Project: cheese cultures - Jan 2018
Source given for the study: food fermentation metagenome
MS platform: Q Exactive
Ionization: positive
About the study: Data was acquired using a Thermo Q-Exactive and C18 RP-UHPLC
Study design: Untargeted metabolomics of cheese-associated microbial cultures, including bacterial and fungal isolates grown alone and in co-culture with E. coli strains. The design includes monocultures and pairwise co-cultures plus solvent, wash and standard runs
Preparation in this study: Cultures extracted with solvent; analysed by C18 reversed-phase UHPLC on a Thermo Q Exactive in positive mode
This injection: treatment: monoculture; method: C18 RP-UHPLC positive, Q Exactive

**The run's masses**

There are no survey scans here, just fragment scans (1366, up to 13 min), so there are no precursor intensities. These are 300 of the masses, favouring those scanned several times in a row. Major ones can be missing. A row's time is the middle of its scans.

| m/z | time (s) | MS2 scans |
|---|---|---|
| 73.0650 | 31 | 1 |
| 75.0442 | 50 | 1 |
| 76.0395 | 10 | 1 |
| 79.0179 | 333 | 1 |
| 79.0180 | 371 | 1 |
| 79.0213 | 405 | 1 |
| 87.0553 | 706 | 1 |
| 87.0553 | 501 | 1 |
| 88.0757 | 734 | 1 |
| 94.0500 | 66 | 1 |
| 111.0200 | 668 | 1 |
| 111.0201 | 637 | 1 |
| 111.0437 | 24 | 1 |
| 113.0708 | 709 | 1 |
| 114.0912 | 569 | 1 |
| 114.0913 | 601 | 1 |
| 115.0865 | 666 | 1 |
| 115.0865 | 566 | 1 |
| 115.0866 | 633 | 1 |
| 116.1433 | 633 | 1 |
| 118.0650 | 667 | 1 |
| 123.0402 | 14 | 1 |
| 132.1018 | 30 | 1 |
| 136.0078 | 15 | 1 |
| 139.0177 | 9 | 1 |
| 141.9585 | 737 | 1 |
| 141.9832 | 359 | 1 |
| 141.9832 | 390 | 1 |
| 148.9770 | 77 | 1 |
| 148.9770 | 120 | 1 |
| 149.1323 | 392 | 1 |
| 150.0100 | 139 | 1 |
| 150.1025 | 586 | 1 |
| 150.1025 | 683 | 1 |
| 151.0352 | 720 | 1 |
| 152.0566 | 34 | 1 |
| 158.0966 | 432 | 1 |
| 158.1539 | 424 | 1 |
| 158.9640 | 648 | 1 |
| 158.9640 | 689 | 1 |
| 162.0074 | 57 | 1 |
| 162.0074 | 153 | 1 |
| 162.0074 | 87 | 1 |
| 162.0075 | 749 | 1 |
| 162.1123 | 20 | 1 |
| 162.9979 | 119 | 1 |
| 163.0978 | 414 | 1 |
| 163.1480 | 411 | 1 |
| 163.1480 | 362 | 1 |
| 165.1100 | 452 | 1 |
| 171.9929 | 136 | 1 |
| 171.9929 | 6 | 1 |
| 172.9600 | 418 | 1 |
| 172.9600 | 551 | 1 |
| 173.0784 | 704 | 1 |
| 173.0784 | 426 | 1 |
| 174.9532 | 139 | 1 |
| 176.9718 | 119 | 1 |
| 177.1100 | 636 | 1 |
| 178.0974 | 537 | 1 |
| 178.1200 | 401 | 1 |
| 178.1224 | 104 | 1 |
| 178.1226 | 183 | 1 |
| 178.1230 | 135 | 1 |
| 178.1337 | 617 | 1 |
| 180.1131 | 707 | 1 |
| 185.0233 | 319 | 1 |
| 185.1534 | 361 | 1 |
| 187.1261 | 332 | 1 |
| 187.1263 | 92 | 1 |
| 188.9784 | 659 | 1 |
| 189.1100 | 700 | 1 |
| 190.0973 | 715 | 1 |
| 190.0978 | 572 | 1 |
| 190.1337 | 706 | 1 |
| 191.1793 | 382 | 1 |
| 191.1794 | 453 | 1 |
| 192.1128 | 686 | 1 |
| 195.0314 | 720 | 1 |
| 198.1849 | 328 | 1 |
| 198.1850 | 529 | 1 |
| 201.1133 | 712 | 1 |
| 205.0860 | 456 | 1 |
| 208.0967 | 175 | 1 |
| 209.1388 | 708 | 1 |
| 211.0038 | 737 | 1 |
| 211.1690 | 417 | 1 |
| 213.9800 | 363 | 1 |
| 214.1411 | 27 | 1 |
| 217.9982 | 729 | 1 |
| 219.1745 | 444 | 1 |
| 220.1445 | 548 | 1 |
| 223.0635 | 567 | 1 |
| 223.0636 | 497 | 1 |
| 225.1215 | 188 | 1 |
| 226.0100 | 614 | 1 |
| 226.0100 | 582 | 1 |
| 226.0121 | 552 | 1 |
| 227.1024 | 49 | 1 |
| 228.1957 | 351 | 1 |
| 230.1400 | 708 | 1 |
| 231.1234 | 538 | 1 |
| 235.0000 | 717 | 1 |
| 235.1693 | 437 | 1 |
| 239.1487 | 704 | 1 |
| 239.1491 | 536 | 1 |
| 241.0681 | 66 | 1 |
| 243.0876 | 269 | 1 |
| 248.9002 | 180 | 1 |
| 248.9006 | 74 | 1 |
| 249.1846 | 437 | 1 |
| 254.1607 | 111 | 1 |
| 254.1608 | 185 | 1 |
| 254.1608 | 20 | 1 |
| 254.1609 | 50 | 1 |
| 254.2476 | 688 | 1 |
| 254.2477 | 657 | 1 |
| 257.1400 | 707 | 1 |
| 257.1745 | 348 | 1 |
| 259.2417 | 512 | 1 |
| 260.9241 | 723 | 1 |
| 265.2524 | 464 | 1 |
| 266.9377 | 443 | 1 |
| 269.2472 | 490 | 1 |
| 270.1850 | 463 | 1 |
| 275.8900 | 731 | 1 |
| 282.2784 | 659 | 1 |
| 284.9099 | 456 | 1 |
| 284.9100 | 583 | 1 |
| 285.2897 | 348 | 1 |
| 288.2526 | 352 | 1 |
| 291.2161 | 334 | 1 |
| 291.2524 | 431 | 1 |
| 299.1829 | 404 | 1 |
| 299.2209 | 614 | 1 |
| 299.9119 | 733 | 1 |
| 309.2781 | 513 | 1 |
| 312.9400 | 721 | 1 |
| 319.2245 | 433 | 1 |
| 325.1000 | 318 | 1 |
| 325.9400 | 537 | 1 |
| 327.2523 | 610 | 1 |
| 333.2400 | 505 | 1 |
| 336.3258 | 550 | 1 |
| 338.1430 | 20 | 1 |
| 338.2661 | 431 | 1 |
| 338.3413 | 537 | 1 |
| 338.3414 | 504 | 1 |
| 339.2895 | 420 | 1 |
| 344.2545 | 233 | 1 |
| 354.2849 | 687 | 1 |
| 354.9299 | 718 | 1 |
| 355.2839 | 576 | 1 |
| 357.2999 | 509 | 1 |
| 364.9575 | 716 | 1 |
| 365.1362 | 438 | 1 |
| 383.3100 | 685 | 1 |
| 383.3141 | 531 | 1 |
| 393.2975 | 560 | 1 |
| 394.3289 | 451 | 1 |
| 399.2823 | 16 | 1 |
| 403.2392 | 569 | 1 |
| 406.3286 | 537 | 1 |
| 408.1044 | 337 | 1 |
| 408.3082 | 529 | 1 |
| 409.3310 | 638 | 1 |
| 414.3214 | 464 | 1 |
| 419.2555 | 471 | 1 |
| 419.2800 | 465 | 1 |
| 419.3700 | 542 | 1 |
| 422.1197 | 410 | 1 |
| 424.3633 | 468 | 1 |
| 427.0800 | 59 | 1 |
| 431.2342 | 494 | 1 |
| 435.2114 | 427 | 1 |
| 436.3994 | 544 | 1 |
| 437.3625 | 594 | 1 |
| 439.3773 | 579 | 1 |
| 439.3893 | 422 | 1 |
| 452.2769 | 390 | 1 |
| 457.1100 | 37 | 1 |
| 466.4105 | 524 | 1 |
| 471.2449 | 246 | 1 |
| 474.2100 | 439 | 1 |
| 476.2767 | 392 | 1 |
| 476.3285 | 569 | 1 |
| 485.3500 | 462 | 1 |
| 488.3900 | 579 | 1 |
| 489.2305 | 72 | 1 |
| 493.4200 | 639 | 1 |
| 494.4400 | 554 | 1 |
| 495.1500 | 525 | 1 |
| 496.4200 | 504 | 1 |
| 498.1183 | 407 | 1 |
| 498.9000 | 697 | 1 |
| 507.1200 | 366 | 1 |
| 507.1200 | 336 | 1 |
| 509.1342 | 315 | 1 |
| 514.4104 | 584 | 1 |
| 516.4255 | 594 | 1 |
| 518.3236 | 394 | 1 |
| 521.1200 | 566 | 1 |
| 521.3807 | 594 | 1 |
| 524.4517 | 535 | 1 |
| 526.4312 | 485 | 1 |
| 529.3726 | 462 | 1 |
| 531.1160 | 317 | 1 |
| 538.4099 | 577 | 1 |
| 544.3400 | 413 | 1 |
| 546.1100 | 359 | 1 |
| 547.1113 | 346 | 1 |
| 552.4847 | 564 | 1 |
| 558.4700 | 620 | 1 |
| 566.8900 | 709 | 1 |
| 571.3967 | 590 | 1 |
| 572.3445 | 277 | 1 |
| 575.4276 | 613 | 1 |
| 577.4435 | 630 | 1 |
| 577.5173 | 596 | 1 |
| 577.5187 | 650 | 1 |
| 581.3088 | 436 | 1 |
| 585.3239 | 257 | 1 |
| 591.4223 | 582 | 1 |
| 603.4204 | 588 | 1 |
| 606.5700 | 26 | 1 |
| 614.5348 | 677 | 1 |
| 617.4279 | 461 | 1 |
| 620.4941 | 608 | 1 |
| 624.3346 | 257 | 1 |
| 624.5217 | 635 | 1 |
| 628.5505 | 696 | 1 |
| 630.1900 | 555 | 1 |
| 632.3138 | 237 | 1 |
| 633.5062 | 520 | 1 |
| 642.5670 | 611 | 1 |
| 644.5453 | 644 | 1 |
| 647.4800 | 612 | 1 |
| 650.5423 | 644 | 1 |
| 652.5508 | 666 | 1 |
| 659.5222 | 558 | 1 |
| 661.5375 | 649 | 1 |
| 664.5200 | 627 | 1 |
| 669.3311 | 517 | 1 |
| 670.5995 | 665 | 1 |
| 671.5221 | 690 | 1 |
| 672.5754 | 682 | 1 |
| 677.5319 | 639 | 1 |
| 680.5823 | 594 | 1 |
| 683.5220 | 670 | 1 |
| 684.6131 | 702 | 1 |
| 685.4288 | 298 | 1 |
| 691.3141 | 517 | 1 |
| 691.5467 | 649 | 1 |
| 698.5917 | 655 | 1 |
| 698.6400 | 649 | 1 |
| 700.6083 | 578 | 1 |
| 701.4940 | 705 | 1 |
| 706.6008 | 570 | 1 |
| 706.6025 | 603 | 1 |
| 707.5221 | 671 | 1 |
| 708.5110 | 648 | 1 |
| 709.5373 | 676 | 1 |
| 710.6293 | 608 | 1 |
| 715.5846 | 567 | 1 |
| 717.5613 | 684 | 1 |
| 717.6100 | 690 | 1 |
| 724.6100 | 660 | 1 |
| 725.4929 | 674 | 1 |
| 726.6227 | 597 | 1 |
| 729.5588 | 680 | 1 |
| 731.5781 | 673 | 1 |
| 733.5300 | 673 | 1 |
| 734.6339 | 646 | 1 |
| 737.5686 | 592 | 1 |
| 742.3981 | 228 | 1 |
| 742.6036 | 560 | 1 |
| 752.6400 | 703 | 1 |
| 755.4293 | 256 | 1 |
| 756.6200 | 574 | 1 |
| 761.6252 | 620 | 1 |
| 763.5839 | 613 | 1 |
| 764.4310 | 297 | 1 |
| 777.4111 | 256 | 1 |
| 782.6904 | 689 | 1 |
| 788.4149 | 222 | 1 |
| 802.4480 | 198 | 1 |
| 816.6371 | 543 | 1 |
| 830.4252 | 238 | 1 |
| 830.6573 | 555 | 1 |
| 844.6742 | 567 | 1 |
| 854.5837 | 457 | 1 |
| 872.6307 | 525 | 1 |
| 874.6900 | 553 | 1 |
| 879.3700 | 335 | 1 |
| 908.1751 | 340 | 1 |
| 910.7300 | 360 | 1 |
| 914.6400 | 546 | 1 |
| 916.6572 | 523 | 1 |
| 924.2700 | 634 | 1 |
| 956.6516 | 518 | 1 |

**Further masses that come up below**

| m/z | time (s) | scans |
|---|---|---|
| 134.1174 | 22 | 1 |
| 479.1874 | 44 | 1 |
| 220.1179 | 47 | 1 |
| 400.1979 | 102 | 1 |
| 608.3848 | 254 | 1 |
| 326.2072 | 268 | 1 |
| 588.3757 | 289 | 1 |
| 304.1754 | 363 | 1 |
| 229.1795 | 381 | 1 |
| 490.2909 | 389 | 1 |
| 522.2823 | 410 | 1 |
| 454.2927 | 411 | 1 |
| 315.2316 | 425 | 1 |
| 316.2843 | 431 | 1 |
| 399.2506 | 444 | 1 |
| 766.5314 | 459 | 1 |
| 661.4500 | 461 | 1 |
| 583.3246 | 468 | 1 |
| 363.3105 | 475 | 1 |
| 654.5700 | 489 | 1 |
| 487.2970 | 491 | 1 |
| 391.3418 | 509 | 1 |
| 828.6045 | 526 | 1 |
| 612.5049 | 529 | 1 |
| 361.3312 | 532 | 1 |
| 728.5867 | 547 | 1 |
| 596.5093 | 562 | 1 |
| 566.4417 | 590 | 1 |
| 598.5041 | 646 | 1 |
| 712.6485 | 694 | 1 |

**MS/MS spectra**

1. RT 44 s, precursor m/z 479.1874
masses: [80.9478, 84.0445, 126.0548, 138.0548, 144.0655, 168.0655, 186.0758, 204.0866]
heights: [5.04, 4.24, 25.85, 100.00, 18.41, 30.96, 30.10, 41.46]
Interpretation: Likely (NAG)(NAM)-None, CC(=O)NC1C(OC2C(CO)OC(O)C(NC(C)=O)C2OC(C)C(=O)O)OC(CO)C(O)C1O or a close isomer (C19H32N2O13, [M+H-H2O]+). Estimated probability 0.82. Likely class: Organooxygen compounds.
Chance of each structure: (NAG)(NAM)-None, CC(=O)NC1C(OC2C(CO)OC(O)C(NC(C)=O)C2OC(C)C(=O)O)OC(CO)C(O)C1O as [M+H-H2O]+: 0.48; (NAG)(anNAM)-None, CC(=O)NC1C(OC2C3COC(O3)C(NC(C)=O)C2OC(C)C(=O)O)OC(CO)C(O)C1O as [M+H]+: 0.07; beta-MurNAc-(1->4)-GlcpNAc, CC(=O)NC1C(O)OC(CO)C(OC2OC(CO)C(O)C(OC(C)C(=O)O)C2NC(C)=O)C1O as [M+H-H2O]+: 0.07; CC(=O)NC1C(OC(=O)C(C)OC2C(O)C(CO)OC(O)C2NC(C)=O)OC(CO)C(O)C1O as [M+H-H2O]+: 0.03; something else: 0.35

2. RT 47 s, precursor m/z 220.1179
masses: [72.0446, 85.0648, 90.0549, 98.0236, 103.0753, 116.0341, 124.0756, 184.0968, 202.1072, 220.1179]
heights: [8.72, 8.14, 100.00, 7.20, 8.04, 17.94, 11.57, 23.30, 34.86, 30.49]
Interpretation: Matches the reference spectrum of pantothenic acid. Formula C9H17NO5, ion [M+H]+, structure CC(C)(CO)C(O)C(=O)NCCC(=O)O.

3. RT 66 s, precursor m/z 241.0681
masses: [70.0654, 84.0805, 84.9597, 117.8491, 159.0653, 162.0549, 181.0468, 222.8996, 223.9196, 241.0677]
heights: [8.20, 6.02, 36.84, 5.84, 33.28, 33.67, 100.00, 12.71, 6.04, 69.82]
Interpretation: Mass differences fit C2H4O2 to 181.0468. [M+Na]+ of C9H14O6; best candidate, uncertain: triacetin, CC(=O)OCC(COC(C)=O)OC(C)=O. A better scan would help confirm this. Estimated probability 0.58.
Chance of each structure for C9H14O6 [M+Na]+: triacetin, CC(=O)OCC(COC(C)=O)OC(C)=O: 0.58; dimethyl 3-acetyloxypentanedioate, COC(=O)CC(CC(=O)OC)OC(C)=O: 0.06; something else: 0.36

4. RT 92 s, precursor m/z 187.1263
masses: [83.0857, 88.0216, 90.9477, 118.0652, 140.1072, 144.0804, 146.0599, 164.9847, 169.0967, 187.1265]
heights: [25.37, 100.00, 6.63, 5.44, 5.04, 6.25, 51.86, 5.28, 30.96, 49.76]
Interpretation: Likely 3-cyclohexyl-1,1-dimethylthiourea, CN(C)C(=S)NC1CCCCC1 (C9H18N2S, [M+H]+). A better scan would help confirm this. Estimated probability 0.71.
Chance of each structure for C9H18N2S [M+H]+: 3-cyclohexyl-1,1-dimethylthiourea, CN(C)C(=S)NC1CCCCC1: 0.71; something else: 0.29

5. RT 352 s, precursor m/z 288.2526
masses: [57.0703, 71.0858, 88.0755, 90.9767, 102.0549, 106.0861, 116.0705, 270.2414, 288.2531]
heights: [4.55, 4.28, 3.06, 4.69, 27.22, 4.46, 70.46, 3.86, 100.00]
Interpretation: Likely 2-(dodecylamino)-3-hydroxybutanoic acid, CCCCCCCCCCCCNC(C(=O)O)C(C)O or a close isomer (C16H33NO3, [M+H]+). Estimated probability 0.79.
Chance of each structure for C16H33NO3 [M+H]+: 2-(dodecylamino)-3-hydroxybutanoic acid, CCCCCCCCCCCCNC(C(=O)O)C(C)O: 0.35; 3-[2-hydroxydodecyl(methyl)amino]propanoic acid, CCCCCCCCCCC(O)CN(C)CCC(=O)O: 0.06; something else: 0.59

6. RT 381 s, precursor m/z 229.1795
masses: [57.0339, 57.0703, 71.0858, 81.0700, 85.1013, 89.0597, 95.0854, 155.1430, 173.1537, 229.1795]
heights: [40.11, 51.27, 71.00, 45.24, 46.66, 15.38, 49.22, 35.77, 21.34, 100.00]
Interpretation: A weak lead: MG 10:0, C13H26O4, [M+H-H2O]+. Estimated probability 0.56.

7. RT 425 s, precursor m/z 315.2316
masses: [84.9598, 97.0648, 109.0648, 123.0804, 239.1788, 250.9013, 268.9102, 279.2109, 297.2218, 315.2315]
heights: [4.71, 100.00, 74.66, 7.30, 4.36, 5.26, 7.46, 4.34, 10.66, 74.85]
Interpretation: Mass differences fit H2O to 297.2218. Likely progesterone, CC(=O)C1CCC2C3CCC4=CC(=O)CCC4(C)C3CCC12C (C21H30O2, [M+H]+). Estimated probability 0.86. Likely class: Steroids and steroid derivatives.
Chance of each structure for C21H30O2 [M+H]+: progesterone, CC(=O)C1CCC2C3CCC4=CC(=O)CCC4(C)C3CCC12C: 0.86; something else: 0.14

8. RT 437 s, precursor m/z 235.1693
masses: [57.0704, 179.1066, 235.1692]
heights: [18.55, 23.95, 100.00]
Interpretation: Mass differences fit C4H8 to 179.1066. Likely 3,5-Ditert-butyl-4-hydroxybenzaldehyde, CC(C)(C)c1cc(C=O)cc(C(C)(C)C)c1O (C15H22O2, [M+H]+). Estimated probability 0.88.
Chance of each structure for C15H22O2 [M+H]+: 3,5-Ditert-butyl-4-hydroxybenzaldehyde, CC(C)(C)c1cc(C=O)cc(C(C)(C)C)c1O: 0.88; 3,5-Di-tert-butylsalicylaldehyde, CC(C)(C)c1cc(C=O)c(O)c(C(C)(C)C)c1: 0.06; something else: 0.06

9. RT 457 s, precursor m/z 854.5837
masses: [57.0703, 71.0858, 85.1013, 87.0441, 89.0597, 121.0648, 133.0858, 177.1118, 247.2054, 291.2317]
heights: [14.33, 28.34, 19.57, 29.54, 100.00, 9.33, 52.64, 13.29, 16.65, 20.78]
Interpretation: Tentatively CCCCCCCCCc1ccc(OCCOCCOCCOCCOCCOCCOCCOCCOCCOCCOCCOCCOCCOCCO)cc1 or a related isomer (C43H80O15, [M+NH4]+). Estimated probability 0.52. Likely class: Phenol ethers.
Chance of each structure for C43H80O15 [M+NH4]+: CCCCCCCCCc1ccc(OCCOCCOCCOCCOCCOCCOCCOCCOCCOCCOCCOCCOCCOCCO)cc1: 0.33; CCC(C)CCC(CC)c1ccc(OCCOCCOCCOCCOCCOCCOCCOCCOCCOCCOCCOCCOCCOCCO)cc1: 0.06; CCCCCCC(C)(C)c1ccc(OCCOCCOCCOCCOCCOCCOCCOCCOCCOCCOCCOCCOCCOCCO)cc1: 0.04; something else: 0.57

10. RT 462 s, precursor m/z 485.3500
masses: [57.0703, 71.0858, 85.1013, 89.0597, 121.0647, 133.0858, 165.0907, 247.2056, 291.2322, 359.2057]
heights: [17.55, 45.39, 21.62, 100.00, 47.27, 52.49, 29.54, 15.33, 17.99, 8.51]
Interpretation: Tentatively CCCCCCCCCc1ccc(OCCOCCOCCOCCOCCOCCO)cc1 or a related isomer (C27H48O7, [M+H]+). Estimated probability 0.53.
Chance of each structure for C27H48O7 [M+H]+: CCCCCCCCCc1ccc(OCCOCCOCCOCCOCCOCCO)cc1: 0.32; CCCCCCC(C)(C)c1ccc(OCCOCCOCCOCCOCCOCCO)cc1: 0.12; CCC(C)CCC(CC)c1ccc(OCCOCCOCCOCCOCCOCCO)cc1: 0.04; something else: 0.52

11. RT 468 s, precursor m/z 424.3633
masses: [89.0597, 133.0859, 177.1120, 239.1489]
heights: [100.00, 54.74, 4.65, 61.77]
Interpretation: Likely Laureth-5, CCCCCCCCCCCCOCCOCCOCCOCCOCCO or a close isomer (C22H46O6, [M+NH4]+). Estimated probability 0.77.
Chance of each structure for C22H46O6 [M+NH4]+: Laureth-5, CCCCCCCCCCCCOCCOCCOCCOCCOCCO: 0.48; CCCCCCCCCCC(C)OCCOCCOCCOCCOCCO: 0.17; CCCCCCCCCC(CC)OCCOCCOCCOCCOCCO: 0.09; CCCCCCCC(CCCC)OCCOCCOCCOCCOCCO: 0.04; something else: 0.22

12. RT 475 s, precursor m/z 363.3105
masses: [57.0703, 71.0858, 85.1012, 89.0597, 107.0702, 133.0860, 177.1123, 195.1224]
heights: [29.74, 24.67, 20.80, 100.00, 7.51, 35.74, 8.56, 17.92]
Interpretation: [M+H]+ of 3,6,9,12-Tetraoxatetracosan-1-ol (C20H42O5); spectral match. CCCCCCCCCCCCOCCOCCOCCOCCO Chain, branch and double-bond positions are not determined.

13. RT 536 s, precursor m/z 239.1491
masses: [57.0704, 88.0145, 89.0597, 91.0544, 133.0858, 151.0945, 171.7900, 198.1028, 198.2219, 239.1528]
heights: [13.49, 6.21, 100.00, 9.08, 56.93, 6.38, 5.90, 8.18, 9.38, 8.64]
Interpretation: Likely pentaethylene glycol, OCCOCCOCCOCCOCCO (C10H22O6, [M+H]+). Estimated probability 0.82.
Chance of each structure for C10H22O6 [M+H]+: pentaethylene glycol, OCCOCCOCCOCCOCCO: 0.82; something else: 0.18

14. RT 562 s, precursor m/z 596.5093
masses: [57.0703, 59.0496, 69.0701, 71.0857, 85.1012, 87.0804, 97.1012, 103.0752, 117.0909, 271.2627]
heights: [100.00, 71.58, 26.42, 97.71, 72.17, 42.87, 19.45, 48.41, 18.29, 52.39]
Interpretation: Tentatively CCCCCCCCCCCCCOCC(C)OCC(C)OCC(C)OCC(C)OCC(C)OCCOCCO or a related isomer (C32H66O8, [M+NH4]+). Estimated probability 0.51.
Chance of each structure for C32H66O8 [M+NH4]+: CCCCCCCCCCCCCOCC(C)OCC(C)OCC(C)OCC(C)OCC(C)OCCOCCO: 0.25; CCCCCCCCCCCCCCOCC(C)OCC(C)OCC(C)OCC(C)OCCOCCOCCO: 0.03; something else: 0.72

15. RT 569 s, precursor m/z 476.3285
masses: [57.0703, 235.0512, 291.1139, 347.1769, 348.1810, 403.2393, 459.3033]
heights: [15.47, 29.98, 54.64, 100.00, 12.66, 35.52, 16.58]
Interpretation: Mass differences fit NH3 to 459.3033. [M+NH4]+ of C28H43O3P; best candidate, uncertain: bis(2,4-ditert-butylphenyl) hydrogen phosphite, CC(C)(C)c1ccc(OP(O)Oc2ccc(C(C)(C)C)cc2C(C)(C)C)c(C(C)(C)C)c1. Estimated probability 0.59. Likely class: Benzene and substituted derivatives.
Chance of each structure for C28H43O3P [M+NH4]+: bis(2,4-ditert-butylphenyl) hydrogen phosphite, CC(C)(C)c1ccc(OP(O)Oc2ccc(C(C)(C)C)cc2C(C)(C)C)c(C(C)(C)C)c1: 0.59; something else: 0.41

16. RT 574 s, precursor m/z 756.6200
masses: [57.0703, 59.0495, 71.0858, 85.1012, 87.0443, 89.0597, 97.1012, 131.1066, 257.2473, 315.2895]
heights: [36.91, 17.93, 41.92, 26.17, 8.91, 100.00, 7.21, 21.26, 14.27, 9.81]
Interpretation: Tentatively CCCCCCCCCCCCCCCOCC(C)OCC(C)OCC(C)OCC(C)OCC(C)OCCOCCOCCOCCOCCO or a related isomer (C40H82O11, [M+NH4]+). Estimated probability 0.52. Likely class: Organooxygen compounds.

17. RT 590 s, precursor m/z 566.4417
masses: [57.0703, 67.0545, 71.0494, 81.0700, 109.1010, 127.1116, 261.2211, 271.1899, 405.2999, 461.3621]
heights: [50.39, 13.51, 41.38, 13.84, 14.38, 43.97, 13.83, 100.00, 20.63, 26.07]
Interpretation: Level 3: TG 30:3 | C33H56O6 | [M+NH4]+.

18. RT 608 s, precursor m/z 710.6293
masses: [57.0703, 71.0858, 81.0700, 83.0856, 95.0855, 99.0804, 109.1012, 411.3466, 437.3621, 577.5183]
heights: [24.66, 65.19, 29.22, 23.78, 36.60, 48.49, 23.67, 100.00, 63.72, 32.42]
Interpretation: Lipid: TG 40:1 (C43H80O6, [M+NH4]+).

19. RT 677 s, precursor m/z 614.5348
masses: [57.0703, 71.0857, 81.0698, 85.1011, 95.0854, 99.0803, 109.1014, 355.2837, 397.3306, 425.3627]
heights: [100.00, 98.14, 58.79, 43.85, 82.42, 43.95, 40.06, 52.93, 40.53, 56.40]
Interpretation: Level 3: TG 33:0 | C36H68O6 | [M+NH4]+.

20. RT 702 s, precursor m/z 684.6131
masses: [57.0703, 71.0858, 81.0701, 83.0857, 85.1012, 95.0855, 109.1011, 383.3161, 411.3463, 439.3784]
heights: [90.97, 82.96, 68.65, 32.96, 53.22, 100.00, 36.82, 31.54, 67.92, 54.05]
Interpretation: [M+NH4]+ of TG 38:0, C41H78O6 (rule-based lipid annotation).

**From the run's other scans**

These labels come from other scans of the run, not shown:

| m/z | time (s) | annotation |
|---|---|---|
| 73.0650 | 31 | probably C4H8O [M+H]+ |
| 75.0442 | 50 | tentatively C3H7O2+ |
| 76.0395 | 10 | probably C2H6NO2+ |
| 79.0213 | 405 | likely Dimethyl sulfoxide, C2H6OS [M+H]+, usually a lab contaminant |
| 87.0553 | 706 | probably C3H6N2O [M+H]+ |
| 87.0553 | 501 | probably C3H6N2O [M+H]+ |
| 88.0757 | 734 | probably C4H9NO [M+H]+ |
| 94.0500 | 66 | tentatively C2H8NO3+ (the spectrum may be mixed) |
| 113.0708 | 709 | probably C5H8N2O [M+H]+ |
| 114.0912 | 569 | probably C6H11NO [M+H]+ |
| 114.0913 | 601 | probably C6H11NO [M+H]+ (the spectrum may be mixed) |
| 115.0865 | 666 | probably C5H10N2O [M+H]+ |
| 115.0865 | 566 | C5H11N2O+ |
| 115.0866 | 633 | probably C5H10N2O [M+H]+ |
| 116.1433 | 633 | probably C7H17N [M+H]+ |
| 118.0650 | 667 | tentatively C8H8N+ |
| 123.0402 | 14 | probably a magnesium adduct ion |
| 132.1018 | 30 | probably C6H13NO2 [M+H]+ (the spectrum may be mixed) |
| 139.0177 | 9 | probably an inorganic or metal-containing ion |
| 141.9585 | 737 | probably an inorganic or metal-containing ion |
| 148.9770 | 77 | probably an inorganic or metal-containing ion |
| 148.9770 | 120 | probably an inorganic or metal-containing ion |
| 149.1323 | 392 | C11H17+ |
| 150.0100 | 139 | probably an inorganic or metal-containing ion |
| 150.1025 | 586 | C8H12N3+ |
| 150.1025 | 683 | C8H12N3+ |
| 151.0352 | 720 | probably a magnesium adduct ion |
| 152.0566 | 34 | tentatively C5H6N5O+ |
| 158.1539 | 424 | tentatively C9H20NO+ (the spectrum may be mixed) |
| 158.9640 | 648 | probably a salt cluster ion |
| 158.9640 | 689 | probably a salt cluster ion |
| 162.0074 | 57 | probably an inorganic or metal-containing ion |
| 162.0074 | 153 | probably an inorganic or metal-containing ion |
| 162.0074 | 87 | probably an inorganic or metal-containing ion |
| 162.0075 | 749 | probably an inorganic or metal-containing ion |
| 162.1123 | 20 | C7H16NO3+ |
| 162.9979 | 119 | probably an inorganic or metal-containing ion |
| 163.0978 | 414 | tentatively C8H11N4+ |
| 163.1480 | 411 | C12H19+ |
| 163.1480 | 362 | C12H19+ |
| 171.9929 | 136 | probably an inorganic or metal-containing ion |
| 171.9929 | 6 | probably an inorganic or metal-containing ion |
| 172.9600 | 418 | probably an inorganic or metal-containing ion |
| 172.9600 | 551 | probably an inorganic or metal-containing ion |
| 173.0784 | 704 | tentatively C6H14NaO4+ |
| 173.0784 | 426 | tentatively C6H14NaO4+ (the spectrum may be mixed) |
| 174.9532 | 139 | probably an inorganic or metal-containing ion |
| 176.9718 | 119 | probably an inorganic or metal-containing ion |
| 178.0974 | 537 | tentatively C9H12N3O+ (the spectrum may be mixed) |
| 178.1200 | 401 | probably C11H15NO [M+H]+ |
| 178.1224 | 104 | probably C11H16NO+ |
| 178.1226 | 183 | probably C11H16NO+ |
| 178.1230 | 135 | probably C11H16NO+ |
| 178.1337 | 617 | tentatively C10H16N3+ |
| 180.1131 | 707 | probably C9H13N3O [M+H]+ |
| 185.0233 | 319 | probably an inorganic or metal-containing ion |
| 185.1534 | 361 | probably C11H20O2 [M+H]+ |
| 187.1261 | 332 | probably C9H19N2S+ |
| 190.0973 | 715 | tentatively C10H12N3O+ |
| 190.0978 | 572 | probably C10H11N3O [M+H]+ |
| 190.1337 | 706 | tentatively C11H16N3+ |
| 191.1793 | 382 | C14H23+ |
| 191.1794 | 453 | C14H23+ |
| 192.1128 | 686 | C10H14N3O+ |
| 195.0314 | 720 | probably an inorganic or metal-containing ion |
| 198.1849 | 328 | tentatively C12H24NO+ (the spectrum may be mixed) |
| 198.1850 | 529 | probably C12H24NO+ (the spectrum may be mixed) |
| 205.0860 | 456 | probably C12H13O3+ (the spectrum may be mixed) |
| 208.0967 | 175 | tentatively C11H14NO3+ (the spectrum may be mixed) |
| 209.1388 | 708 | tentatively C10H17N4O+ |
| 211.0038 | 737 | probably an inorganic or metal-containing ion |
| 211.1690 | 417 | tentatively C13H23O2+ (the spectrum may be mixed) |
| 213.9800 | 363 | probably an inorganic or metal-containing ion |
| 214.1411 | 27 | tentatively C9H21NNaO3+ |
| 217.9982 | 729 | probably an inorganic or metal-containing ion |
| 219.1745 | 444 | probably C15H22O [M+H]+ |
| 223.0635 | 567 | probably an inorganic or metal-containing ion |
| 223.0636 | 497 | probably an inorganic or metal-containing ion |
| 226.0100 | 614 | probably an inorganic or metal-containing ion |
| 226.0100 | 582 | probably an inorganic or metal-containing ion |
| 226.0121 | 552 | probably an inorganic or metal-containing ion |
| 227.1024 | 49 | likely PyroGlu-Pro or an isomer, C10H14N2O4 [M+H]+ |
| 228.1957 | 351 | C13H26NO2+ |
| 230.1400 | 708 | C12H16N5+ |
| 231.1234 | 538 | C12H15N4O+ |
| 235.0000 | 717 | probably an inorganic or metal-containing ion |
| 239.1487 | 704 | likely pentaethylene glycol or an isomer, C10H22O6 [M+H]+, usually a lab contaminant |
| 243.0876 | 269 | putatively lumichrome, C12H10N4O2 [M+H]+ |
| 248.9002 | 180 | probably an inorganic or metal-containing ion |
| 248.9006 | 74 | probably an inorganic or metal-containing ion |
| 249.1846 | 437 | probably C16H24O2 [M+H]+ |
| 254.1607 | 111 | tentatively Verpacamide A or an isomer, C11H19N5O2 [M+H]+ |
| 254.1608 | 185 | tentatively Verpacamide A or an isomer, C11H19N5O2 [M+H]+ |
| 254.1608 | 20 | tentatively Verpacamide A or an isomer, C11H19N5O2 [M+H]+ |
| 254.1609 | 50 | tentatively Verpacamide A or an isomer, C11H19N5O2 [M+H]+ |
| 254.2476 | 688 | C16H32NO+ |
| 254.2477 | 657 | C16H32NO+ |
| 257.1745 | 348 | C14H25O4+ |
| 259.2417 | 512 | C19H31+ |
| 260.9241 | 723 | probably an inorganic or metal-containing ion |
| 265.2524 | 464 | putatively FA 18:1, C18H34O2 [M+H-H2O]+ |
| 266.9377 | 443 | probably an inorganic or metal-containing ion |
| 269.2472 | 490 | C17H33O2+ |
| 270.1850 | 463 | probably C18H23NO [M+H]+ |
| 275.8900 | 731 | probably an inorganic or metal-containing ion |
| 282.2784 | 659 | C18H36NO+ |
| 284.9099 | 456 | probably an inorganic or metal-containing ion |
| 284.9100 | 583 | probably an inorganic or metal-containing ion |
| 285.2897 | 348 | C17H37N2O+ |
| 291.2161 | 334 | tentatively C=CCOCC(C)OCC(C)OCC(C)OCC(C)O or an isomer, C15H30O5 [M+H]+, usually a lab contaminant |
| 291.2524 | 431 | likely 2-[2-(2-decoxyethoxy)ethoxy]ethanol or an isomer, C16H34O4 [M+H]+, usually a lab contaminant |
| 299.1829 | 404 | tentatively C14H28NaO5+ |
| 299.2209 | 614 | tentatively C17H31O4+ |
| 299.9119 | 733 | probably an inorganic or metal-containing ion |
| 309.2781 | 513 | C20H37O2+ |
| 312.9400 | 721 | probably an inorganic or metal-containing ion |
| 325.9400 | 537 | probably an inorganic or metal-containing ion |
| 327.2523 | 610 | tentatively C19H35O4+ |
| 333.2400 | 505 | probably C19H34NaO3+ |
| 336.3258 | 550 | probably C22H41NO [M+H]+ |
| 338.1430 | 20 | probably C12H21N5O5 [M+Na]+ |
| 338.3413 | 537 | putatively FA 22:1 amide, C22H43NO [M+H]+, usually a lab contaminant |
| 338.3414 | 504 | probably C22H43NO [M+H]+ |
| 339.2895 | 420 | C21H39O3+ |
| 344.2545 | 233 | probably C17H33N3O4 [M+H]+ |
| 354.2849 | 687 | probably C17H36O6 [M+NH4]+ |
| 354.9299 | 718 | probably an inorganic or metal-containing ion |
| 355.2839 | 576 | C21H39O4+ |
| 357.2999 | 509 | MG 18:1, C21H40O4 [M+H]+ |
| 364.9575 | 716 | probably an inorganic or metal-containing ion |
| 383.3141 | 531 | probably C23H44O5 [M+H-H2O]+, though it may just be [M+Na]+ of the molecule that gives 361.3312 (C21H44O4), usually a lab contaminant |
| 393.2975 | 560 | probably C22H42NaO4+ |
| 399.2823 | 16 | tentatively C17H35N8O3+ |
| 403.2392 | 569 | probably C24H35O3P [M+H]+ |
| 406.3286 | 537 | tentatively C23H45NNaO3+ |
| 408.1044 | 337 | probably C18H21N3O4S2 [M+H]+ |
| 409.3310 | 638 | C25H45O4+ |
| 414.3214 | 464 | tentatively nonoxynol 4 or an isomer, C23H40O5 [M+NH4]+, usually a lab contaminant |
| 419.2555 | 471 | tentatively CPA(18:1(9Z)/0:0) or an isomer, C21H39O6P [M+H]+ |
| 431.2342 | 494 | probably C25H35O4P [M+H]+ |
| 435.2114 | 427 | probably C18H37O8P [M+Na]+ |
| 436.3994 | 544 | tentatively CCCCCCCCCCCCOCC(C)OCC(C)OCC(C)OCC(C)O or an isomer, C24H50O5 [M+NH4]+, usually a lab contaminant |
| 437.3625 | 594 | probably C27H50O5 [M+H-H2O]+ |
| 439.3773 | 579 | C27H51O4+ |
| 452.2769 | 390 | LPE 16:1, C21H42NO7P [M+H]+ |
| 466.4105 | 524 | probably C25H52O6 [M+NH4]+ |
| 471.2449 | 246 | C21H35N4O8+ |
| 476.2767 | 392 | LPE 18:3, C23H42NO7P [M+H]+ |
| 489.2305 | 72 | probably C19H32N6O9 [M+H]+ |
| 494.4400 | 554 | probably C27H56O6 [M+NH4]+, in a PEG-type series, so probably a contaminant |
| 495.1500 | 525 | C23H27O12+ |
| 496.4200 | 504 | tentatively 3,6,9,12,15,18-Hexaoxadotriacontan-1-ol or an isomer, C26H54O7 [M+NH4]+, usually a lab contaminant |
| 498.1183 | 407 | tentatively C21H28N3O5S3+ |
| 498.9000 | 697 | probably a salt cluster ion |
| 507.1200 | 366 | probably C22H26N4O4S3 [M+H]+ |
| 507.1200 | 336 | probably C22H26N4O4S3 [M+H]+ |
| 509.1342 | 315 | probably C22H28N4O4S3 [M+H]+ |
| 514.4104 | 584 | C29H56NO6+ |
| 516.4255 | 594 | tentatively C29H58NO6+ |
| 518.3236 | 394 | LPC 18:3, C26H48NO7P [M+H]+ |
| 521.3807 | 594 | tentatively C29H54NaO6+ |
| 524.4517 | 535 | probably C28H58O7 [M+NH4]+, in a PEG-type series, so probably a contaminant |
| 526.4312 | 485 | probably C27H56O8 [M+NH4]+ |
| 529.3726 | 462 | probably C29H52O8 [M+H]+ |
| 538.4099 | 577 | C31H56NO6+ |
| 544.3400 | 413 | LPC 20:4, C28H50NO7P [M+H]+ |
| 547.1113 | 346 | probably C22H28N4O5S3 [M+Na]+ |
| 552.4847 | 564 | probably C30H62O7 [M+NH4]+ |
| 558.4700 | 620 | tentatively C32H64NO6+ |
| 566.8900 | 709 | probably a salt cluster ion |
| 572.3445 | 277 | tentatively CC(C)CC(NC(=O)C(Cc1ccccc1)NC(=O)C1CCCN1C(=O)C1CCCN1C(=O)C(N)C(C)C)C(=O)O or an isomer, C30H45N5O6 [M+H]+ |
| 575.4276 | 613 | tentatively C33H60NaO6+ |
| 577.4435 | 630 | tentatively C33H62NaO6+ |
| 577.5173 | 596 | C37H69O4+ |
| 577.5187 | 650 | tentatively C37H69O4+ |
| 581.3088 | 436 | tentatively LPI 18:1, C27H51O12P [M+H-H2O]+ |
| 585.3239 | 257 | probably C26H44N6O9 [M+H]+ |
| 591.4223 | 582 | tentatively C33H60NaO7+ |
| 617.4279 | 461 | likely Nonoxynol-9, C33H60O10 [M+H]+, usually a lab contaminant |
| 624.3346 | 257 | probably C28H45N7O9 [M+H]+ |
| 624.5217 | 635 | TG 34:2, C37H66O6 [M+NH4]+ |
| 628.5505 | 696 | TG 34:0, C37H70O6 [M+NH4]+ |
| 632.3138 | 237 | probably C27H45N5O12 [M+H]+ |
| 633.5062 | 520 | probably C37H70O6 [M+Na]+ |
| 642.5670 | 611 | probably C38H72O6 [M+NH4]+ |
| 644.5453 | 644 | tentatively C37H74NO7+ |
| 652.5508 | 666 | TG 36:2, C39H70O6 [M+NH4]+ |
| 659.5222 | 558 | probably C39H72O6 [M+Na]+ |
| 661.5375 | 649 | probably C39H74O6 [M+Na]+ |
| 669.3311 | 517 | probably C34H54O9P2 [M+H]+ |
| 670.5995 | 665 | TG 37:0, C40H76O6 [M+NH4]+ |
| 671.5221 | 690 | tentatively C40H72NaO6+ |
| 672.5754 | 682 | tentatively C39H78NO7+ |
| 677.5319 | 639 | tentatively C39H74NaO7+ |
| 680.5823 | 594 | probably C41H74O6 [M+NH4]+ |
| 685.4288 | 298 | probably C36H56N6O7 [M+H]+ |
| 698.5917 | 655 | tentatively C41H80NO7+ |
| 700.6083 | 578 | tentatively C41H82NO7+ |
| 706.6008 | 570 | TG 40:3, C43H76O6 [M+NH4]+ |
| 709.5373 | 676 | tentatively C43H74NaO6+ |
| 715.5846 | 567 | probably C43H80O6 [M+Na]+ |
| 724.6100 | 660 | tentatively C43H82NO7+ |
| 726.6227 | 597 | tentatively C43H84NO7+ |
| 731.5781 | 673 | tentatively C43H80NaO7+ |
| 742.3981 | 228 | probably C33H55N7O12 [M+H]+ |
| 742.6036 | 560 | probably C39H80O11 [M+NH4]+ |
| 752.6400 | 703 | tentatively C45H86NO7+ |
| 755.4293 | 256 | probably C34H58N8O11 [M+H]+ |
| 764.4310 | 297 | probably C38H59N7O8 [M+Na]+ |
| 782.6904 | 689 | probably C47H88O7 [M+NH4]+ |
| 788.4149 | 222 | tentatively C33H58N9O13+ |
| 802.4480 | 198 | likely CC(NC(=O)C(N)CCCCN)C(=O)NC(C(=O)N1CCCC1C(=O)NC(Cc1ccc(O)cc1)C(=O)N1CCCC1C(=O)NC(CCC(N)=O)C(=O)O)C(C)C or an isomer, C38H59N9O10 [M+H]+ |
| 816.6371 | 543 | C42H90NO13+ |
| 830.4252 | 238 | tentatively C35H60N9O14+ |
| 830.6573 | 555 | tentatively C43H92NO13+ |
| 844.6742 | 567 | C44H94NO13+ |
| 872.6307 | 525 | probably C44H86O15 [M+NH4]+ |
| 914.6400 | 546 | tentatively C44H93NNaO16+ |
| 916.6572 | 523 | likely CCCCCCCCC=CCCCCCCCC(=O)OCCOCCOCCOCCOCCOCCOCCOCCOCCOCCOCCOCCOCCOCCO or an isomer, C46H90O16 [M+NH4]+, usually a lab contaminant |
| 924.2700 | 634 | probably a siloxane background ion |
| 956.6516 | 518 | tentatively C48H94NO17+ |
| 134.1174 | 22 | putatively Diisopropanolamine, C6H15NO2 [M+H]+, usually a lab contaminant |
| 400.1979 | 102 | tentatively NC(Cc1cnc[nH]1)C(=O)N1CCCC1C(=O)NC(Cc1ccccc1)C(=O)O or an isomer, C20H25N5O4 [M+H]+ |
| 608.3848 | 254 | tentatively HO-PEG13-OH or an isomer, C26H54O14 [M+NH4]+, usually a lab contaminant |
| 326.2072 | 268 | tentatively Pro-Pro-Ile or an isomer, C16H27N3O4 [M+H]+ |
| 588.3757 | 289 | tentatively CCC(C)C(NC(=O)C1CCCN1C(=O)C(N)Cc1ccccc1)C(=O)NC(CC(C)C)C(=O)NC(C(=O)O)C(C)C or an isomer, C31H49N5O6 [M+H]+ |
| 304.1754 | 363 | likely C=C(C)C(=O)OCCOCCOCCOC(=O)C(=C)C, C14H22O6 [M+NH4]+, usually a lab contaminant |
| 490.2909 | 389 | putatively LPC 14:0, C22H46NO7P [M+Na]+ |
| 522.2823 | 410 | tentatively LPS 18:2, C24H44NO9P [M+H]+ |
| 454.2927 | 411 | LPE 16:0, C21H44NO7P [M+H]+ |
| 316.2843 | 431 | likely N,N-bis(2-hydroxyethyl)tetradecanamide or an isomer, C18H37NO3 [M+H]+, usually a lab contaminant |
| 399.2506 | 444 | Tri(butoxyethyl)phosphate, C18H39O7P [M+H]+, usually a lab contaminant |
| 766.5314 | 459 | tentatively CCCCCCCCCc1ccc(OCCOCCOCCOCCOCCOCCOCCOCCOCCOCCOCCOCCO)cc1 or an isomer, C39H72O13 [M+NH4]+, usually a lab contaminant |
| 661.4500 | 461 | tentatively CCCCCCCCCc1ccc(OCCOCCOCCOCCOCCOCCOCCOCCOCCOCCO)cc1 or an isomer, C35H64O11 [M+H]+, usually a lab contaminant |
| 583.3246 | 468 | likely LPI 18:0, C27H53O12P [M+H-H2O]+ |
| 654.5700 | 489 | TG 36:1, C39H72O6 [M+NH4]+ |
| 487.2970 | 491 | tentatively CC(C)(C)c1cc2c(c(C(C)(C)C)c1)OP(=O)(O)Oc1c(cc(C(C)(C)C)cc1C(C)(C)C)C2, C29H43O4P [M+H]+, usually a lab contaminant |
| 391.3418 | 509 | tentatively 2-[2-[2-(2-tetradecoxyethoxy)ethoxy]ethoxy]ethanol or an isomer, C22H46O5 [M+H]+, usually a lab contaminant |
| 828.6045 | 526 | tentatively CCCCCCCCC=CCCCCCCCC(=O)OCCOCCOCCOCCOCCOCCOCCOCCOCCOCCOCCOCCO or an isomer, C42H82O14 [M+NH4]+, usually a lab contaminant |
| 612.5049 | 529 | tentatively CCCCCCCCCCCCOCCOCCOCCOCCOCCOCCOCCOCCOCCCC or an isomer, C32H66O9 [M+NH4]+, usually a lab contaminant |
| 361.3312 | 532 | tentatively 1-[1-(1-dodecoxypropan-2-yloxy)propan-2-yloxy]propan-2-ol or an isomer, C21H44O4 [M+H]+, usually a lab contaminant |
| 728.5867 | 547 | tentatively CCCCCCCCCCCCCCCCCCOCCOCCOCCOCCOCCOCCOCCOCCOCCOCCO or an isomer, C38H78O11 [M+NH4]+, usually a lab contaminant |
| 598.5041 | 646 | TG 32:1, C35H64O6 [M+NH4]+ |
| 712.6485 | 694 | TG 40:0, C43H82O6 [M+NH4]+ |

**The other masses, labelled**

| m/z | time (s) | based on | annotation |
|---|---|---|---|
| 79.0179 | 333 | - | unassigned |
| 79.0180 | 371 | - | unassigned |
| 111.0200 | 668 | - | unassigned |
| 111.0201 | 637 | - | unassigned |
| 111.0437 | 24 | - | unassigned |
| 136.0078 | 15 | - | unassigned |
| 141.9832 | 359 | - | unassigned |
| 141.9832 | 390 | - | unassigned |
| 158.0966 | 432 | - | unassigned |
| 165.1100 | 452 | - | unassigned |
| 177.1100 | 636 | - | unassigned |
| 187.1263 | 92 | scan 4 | likely 3-cyclohexyl-1,1-dimethylthiourea, C9H18N2S [M+H]+ |
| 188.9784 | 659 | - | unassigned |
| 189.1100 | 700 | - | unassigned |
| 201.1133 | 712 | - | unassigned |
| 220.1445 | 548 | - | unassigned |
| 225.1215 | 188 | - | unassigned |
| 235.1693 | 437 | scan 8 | likely 3,5-Ditert-butyl-4-hydroxybenzaldehyde, C15H22O2 [M+H]+, usually a lab contaminant |
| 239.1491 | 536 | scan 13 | likely pentaethylene glycol, C10H22O6 [M+H]+, usually a lab contaminant |
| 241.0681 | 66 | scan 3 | tentatively triacetin, C9H14O6 [M+Na]+ |
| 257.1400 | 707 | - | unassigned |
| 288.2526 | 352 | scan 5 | likely 2-(dodecylamino)-3-hydroxybutanoic acid or an isomer, C16H33NO3 [M+H]+ |
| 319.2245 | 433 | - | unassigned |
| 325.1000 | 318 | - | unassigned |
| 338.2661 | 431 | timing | probably [M+Na]+ of the molecule that gives 316.2843 (likely N,N-bis(2-hydroxyethyl)tetradecanamide or an isomer), usually a lab contaminant |
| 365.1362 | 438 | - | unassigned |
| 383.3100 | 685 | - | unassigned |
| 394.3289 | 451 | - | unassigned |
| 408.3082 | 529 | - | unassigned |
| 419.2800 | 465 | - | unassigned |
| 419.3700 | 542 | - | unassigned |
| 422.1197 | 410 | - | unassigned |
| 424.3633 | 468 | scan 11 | likely Laureth-5 or an isomer, C22H46O6 [M+NH4]+, usually a lab contaminant |
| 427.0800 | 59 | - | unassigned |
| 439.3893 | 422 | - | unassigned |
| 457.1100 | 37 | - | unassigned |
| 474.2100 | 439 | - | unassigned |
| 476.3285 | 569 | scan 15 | tentatively bis(2,4-ditert-butylphenyl) hydrogen phosphite, C28H43O3P [M+NH4]+, usually a lab contaminant |
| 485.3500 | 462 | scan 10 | tentatively CCCCCCCCCc1ccc(OCCOCCOCCOCCOCCOCCO)cc1 or an isomer, C27H48O7 [M+H]+, usually a lab contaminant |
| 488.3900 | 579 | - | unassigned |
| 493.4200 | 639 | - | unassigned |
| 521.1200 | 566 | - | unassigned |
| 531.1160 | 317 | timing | probably [M+Na]+ of the molecule that gives 509.1342 (C22H28N4O4S3) |
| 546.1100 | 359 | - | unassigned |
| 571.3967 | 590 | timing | probably [M+Na]+ of the molecule that gives 566.4417 (TG 30:3) |
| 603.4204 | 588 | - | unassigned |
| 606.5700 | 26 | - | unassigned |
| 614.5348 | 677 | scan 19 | TG 33:0, C36H68O6 [M+NH4]+ |
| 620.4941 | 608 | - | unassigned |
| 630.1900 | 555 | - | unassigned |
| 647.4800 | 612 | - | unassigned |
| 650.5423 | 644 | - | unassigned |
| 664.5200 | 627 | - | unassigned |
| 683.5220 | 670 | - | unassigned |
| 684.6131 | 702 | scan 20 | TG 38:0, C41H78O6 [M+NH4]+ |
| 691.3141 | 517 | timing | probably [M+Na]+ of the molecule that gives 669.3311 (C34H54O9P2) |
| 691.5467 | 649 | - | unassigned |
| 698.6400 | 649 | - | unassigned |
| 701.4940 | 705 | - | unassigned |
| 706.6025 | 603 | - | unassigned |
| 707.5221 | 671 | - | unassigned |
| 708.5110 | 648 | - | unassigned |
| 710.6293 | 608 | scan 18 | TG 40:1, C43H80O6 [M+NH4]+ |
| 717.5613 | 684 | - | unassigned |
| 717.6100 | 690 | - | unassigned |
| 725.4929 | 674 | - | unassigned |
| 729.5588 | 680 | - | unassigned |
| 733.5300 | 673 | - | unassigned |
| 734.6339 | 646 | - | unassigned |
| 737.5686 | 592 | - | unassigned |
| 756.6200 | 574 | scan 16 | tentatively CCCCCCCCCCCCCCCOCC(C)OCC(C)OCC(C)OCC(C)OCC(C)OCCOCCOCCOCCOCCO or an isomer, C40H82O11 [M+NH4]+, usually a lab contaminant |
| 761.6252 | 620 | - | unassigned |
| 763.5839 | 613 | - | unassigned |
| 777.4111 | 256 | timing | probably [M+Na]+ of the molecule that gives 755.4293 (C34H58N8O11) |
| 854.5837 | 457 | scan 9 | tentatively CCCCCCCCCc1ccc(OCCOCCOCCOCCOCCOCCOCCOCCOCCOCCOCCOCCOCCOCCO)cc1 or an isomer, C43H80O15 [M+NH4]+, usually a lab contaminant |
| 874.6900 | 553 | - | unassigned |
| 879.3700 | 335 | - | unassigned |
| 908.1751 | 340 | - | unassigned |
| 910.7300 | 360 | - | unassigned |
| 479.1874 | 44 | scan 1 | likely (NAG)(NAM)-None or an isomer, C19H32N2O13 [M+H-H2O]+ |
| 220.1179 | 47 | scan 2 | putatively pantothenic acid, C9H17NO5 [M+H]+ |
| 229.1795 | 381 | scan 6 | tentatively MG 10:0, C13H26O4 [M+H-H2O]+ |
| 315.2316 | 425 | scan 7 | likely progesterone, C21H30O2 [M+H]+ |
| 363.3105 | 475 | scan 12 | putatively 3,6,9,12-Tetraoxatetracosan-1-ol or an isomer, C20H42O5 [M+H]+, usually a lab contaminant |
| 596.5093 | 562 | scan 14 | tentatively CCCCCCCCCCCCCOCC(C)OCC(C)OCC(C)OCC(C)OCC(C)OCCOCCO or an isomer, C32H66O8 [M+NH4]+, usually a lab contaminant |
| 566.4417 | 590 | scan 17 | TG 30:3, C33H56O6 [M+NH4]+ |

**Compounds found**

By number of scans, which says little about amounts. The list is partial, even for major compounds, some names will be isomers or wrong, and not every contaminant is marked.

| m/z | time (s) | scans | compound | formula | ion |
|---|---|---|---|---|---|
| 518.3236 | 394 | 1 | LPC 18:3 | C26H48NO7P | [M+H]+ |
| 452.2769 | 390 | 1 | LPE 16:1 | C21H42NO7P | [M+H]+ |
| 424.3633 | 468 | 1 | likely Laureth-5 or an isomer, usually a lab contaminant | C22H46O6 | [M+NH4]+ |
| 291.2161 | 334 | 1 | tentatively C=CCOCC(C)OCC(C)OCC(C)OCC(C)O or an isomer, usually a lab contaminant | C15H30O5 | [M+H]+ |
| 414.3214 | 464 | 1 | tentatively nonoxynol 4 or an isomer, usually a lab contaminant | C23H40O5 | [M+NH4]+ |
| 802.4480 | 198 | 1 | likely CC(NC(=O)C(N)CCCCN)C(=O)NC(C(=O)N1CCCC1C(=O)NC(Cc1ccc(O)cc1)C(=O)N1CCCC1C(=O)NC(CCC(N)=O)C(=O)O)C(C)C or an isomer | C38H59N9O10 | [M+H]+ |
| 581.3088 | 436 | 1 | tentatively LPI 18:1 | C27H51O12P | [M+H-H2O]+ |
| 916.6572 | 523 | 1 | likely CCCCCCCCC=CCCCCCCCC(=O)OCCOCCOCCOCCOCCOCCOCCOCCOCCOCCOCCOCCOCCOCCO or an isomer, usually a lab contaminant | C46H90O16 | [M+NH4]+ |
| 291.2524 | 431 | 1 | likely 2-[2-(2-decoxyethoxy)ethoxy]ethanol or an isomer, usually a lab contaminant | C16H34O4 | [M+H]+ |
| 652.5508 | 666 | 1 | TG 36:2 | C39H70O6 | [M+NH4]+ |
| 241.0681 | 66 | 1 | tentatively triacetin | C9H14O6 | [M+Na]+ |
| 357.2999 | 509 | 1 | MG 18:1 | C21H40O4 | [M+H]+ |
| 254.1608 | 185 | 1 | tentatively Verpacamide A or an isomer | C11H19N5O2 | [M+H]+ |
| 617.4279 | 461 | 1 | likely Nonoxynol-9, usually a lab contaminant | C33H60O10 | [M+H]+ |
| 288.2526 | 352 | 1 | likely 2-(dodecylamino)-3-hydroxybutanoic acid or an isomer | C16H33NO3 | [M+H]+ |
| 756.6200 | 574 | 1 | tentatively CCCCCCCCCCCCCCCOCC(C)OCC(C)OCC(C)OCC(C)OCC(C)OCCOCCOCCOCCOCCO or an isomer, usually a lab contaminant | C40H82O11 | [M+NH4]+ |
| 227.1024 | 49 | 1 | likely PyroGlu-Pro or an isomer | C10H14N2O4 | [M+H]+ |
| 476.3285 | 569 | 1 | tentatively bis(2,4-ditert-butylphenyl) hydrogen phosphite, usually a lab contaminant | C28H43O3P | [M+NH4]+ |
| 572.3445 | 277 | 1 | tentatively CC(C)CC(NC(=O)C(Cc1ccccc1)NC(=O)C1CCCN1C(=O)C1CCCN1C(=O)C(N)C(C)C)C(=O)O or an isomer | C30H45N5O6 | [M+H]+ |
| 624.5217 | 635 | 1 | TG 34:2 | C37H66O6 | [M+NH4]+ |
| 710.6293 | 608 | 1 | TG 40:1 | C43H80O6 | [M+NH4]+ |
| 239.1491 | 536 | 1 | likely pentaethylene glycol, usually a lab contaminant | C10H22O6 | [M+H]+ |
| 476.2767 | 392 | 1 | LPE 18:3 | C23H42NO7P | [M+H]+ |
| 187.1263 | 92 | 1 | likely 3-cyclohexyl-1,1-dimethylthiourea | C9H18N2S | [M+H]+ |
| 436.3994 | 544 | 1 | tentatively CCCCCCCCCCCCOCC(C)OCC(C)OCC(C)OCC(C)O or an isomer, usually a lab contaminant | C24H50O5 | [M+NH4]+ |
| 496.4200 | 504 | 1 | tentatively 3,6,9,12,15,18-Hexaoxadotriacontan-1-ol or an isomer, usually a lab contaminant | C26H54O7 | [M+NH4]+ |
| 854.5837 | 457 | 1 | tentatively CCCCCCCCCc1ccc(OCCOCCOCCOCCOCCOCCOCCOCCOCCOCCOCCOCCOCCOCCO)cc1 or an isomer, usually a lab contaminant | C43H80O15 | [M+NH4]+ |
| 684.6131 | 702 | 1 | TG 38:0 | C41H78O6 | [M+NH4]+ |
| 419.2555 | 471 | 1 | tentatively CPA(18:1(9Z)/0:0) or an isomer | C21H39O6P | [M+H]+ |
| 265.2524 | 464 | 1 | putatively FA 18:1 | C18H34O2 | [M+H-H2O]+ |
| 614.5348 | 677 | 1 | TG 33:0 | C36H68O6 | [M+NH4]+ |
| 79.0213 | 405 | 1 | likely Dimethyl sulfoxide, usually a lab contaminant | C2H6OS | [M+H]+ |
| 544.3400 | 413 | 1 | LPC 20:4 | C28H50NO7P | [M+H]+ |
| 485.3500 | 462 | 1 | tentatively CCCCCCCCCc1ccc(OCCOCCOCCOCCOCCOCCO)cc1 or an isomer, usually a lab contaminant | C27H48O7 | [M+H]+ |
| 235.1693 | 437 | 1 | likely 3,5-Ditert-butyl-4-hydroxybenzaldehyde, usually a lab contaminant | C15H22O2 | [M+H]+ |
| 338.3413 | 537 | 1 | putatively FA 22:1 amide, usually a lab contaminant | C22H43NO | [M+H]+ |
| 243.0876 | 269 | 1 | putatively lumichrome | C12H10N4O2 | [M+H]+ |
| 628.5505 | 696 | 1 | TG 34:0 | C37H70O6 | [M+NH4]+ |
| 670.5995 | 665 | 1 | TG 37:0 | C40H76O6 | [M+NH4]+ |
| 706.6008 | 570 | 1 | TG 40:3 | C43H76O6 | [M+NH4]+ |
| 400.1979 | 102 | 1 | tentatively NC(Cc1cnc[nH]1)C(=O)N1CCCC1C(=O)NC(Cc1ccccc1)C(=O)O or an isomer | C20H25N5O4 | [M+H]+ |
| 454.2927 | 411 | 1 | LPE 16:0 | C21H44NO7P | [M+H]+ |
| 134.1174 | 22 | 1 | putatively Diisopropanolamine, usually a lab contaminant | C6H15NO2 | [M+H]+ |
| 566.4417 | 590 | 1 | TG 30:3 | C33H56O6 | [M+NH4]+ |
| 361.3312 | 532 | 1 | tentatively 1-[1-(1-dodecoxypropan-2-yloxy)propan-2-yloxy]propan-2-ol or an isomer, usually a lab contaminant | C21H44O4 | [M+H]+ |
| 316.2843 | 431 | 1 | likely N,N-bis(2-hydroxyethyl)tetradecanamide or an isomer, usually a lab contaminant | C18H37NO3 | [M+H]+ |
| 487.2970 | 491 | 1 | tentatively CC(C)(C)c1cc2c(c(C(C)(C)C)c1)OP(=O)(O)Oc1c(cc(C(C)(C)C)cc1C(C)(C)C)C2, usually a lab contaminant | C29H43O4P | [M+H]+ |
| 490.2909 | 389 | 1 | putatively LPC 14:0 | C22H46NO7P | [M+Na]+ |
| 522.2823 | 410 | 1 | tentatively LPS 18:2 | C24H44NO9P | [M+H]+ |
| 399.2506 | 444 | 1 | Tri(butoxyethyl)phosphate, usually a lab contaminant | C18H39O7P | [M+H]+ |
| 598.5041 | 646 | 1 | TG 32:1 | C35H64O6 | [M+NH4]+ |
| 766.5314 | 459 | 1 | tentatively CCCCCCCCCc1ccc(OCCOCCOCCOCCOCCOCCOCCOCCOCCOCCOCCOCCO)cc1 or an isomer, usually a lab contaminant | C39H72O13 | [M+NH4]+ |
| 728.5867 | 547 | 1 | tentatively CCCCCCCCCCCCCCCCCCOCCOCCOCCOCCOCCOCCOCCOCCOCCOCCO or an isomer, usually a lab contaminant | C38H78O11 | [M+NH4]+ |
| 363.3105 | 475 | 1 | putatively 3,6,9,12-Tetraoxatetracosan-1-ol or an isomer, usually a lab contaminant | C20H42O5 | [M+H]+ |
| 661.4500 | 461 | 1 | tentatively CCCCCCCCCc1ccc(OCCOCCOCCOCCOCCOCCOCCOCCOCCOCCO)cc1 or an isomer, usually a lab contaminant | C35H64O11 | [M+H]+ |
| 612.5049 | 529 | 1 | tentatively CCCCCCCCCCCCOCCOCCOCCOCCOCCOCCOCCOCCOCCCC or an isomer, usually a lab contaminant | C32H66O9 | [M+NH4]+ |
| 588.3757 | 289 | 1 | tentatively CCC(C)C(NC(=O)C1CCCN1C(=O)C(N)Cc1ccccc1)C(=O)NC(CC(C)C)C(=O)NC(C(=O)O)C(C)C or an isomer | C31H49N5O6 | [M+H]+ |
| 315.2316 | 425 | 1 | likely progesterone | C21H30O2 | [M+H]+ |
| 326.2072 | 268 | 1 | tentatively Pro-Pro-Ile or an isomer | C16H27N3O4 | [M+H]+ |
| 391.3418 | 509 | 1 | tentatively 2-[2-[2-(2-tetradecoxyethoxy)ethoxy]ethoxy]ethanol or an isomer, usually a lab contaminant | C22H46O5 | [M+H]+ |
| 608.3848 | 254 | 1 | tentatively HO-PEG13-OH or an isomer, usually a lab contaminant | C26H54O14 | [M+NH4]+ |
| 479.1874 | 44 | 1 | likely (NAG)(NAM)-None or an isomer | C19H32N2O13 | [M+H-H2O]+ |
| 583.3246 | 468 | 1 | likely LPI 18:0 | C27H53O12P | [M+H-H2O]+ |
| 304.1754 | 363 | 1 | likely C=C(C)C(=O)OCCOCCOCCOC(=O)C(=C)C, usually a lab contaminant | C14H22O6 | [M+NH4]+ |
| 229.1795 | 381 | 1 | tentatively MG 10:0 | C13H26O4 | [M+H-H2O]+ |
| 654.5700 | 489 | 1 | TG 36:1 | C39H72O6 | [M+NH4]+ |
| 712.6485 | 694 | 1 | TG 40:0 | C43H82O6 | [M+NH4]+ |
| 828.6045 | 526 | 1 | tentatively CCCCCCCCC=CCCCCCCCC(=O)OCCOCCOCCOCCOCCOCCOCCOCCOCCOCCOCCOCCO or an isomer, usually a lab contaminant | C42H82O14 | [M+NH4]+ |
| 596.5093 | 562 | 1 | tentatively CCCCCCCCCCCCCOCC(C)OCC(C)OCC(C)OCC(C)OCC(C)OCCOCCO or an isomer, usually a lab contaminant | C32H66O8 | [M+NH4]+ |
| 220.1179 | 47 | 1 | putatively pantothenic acid | C9H17NO5 | [M+H]+ |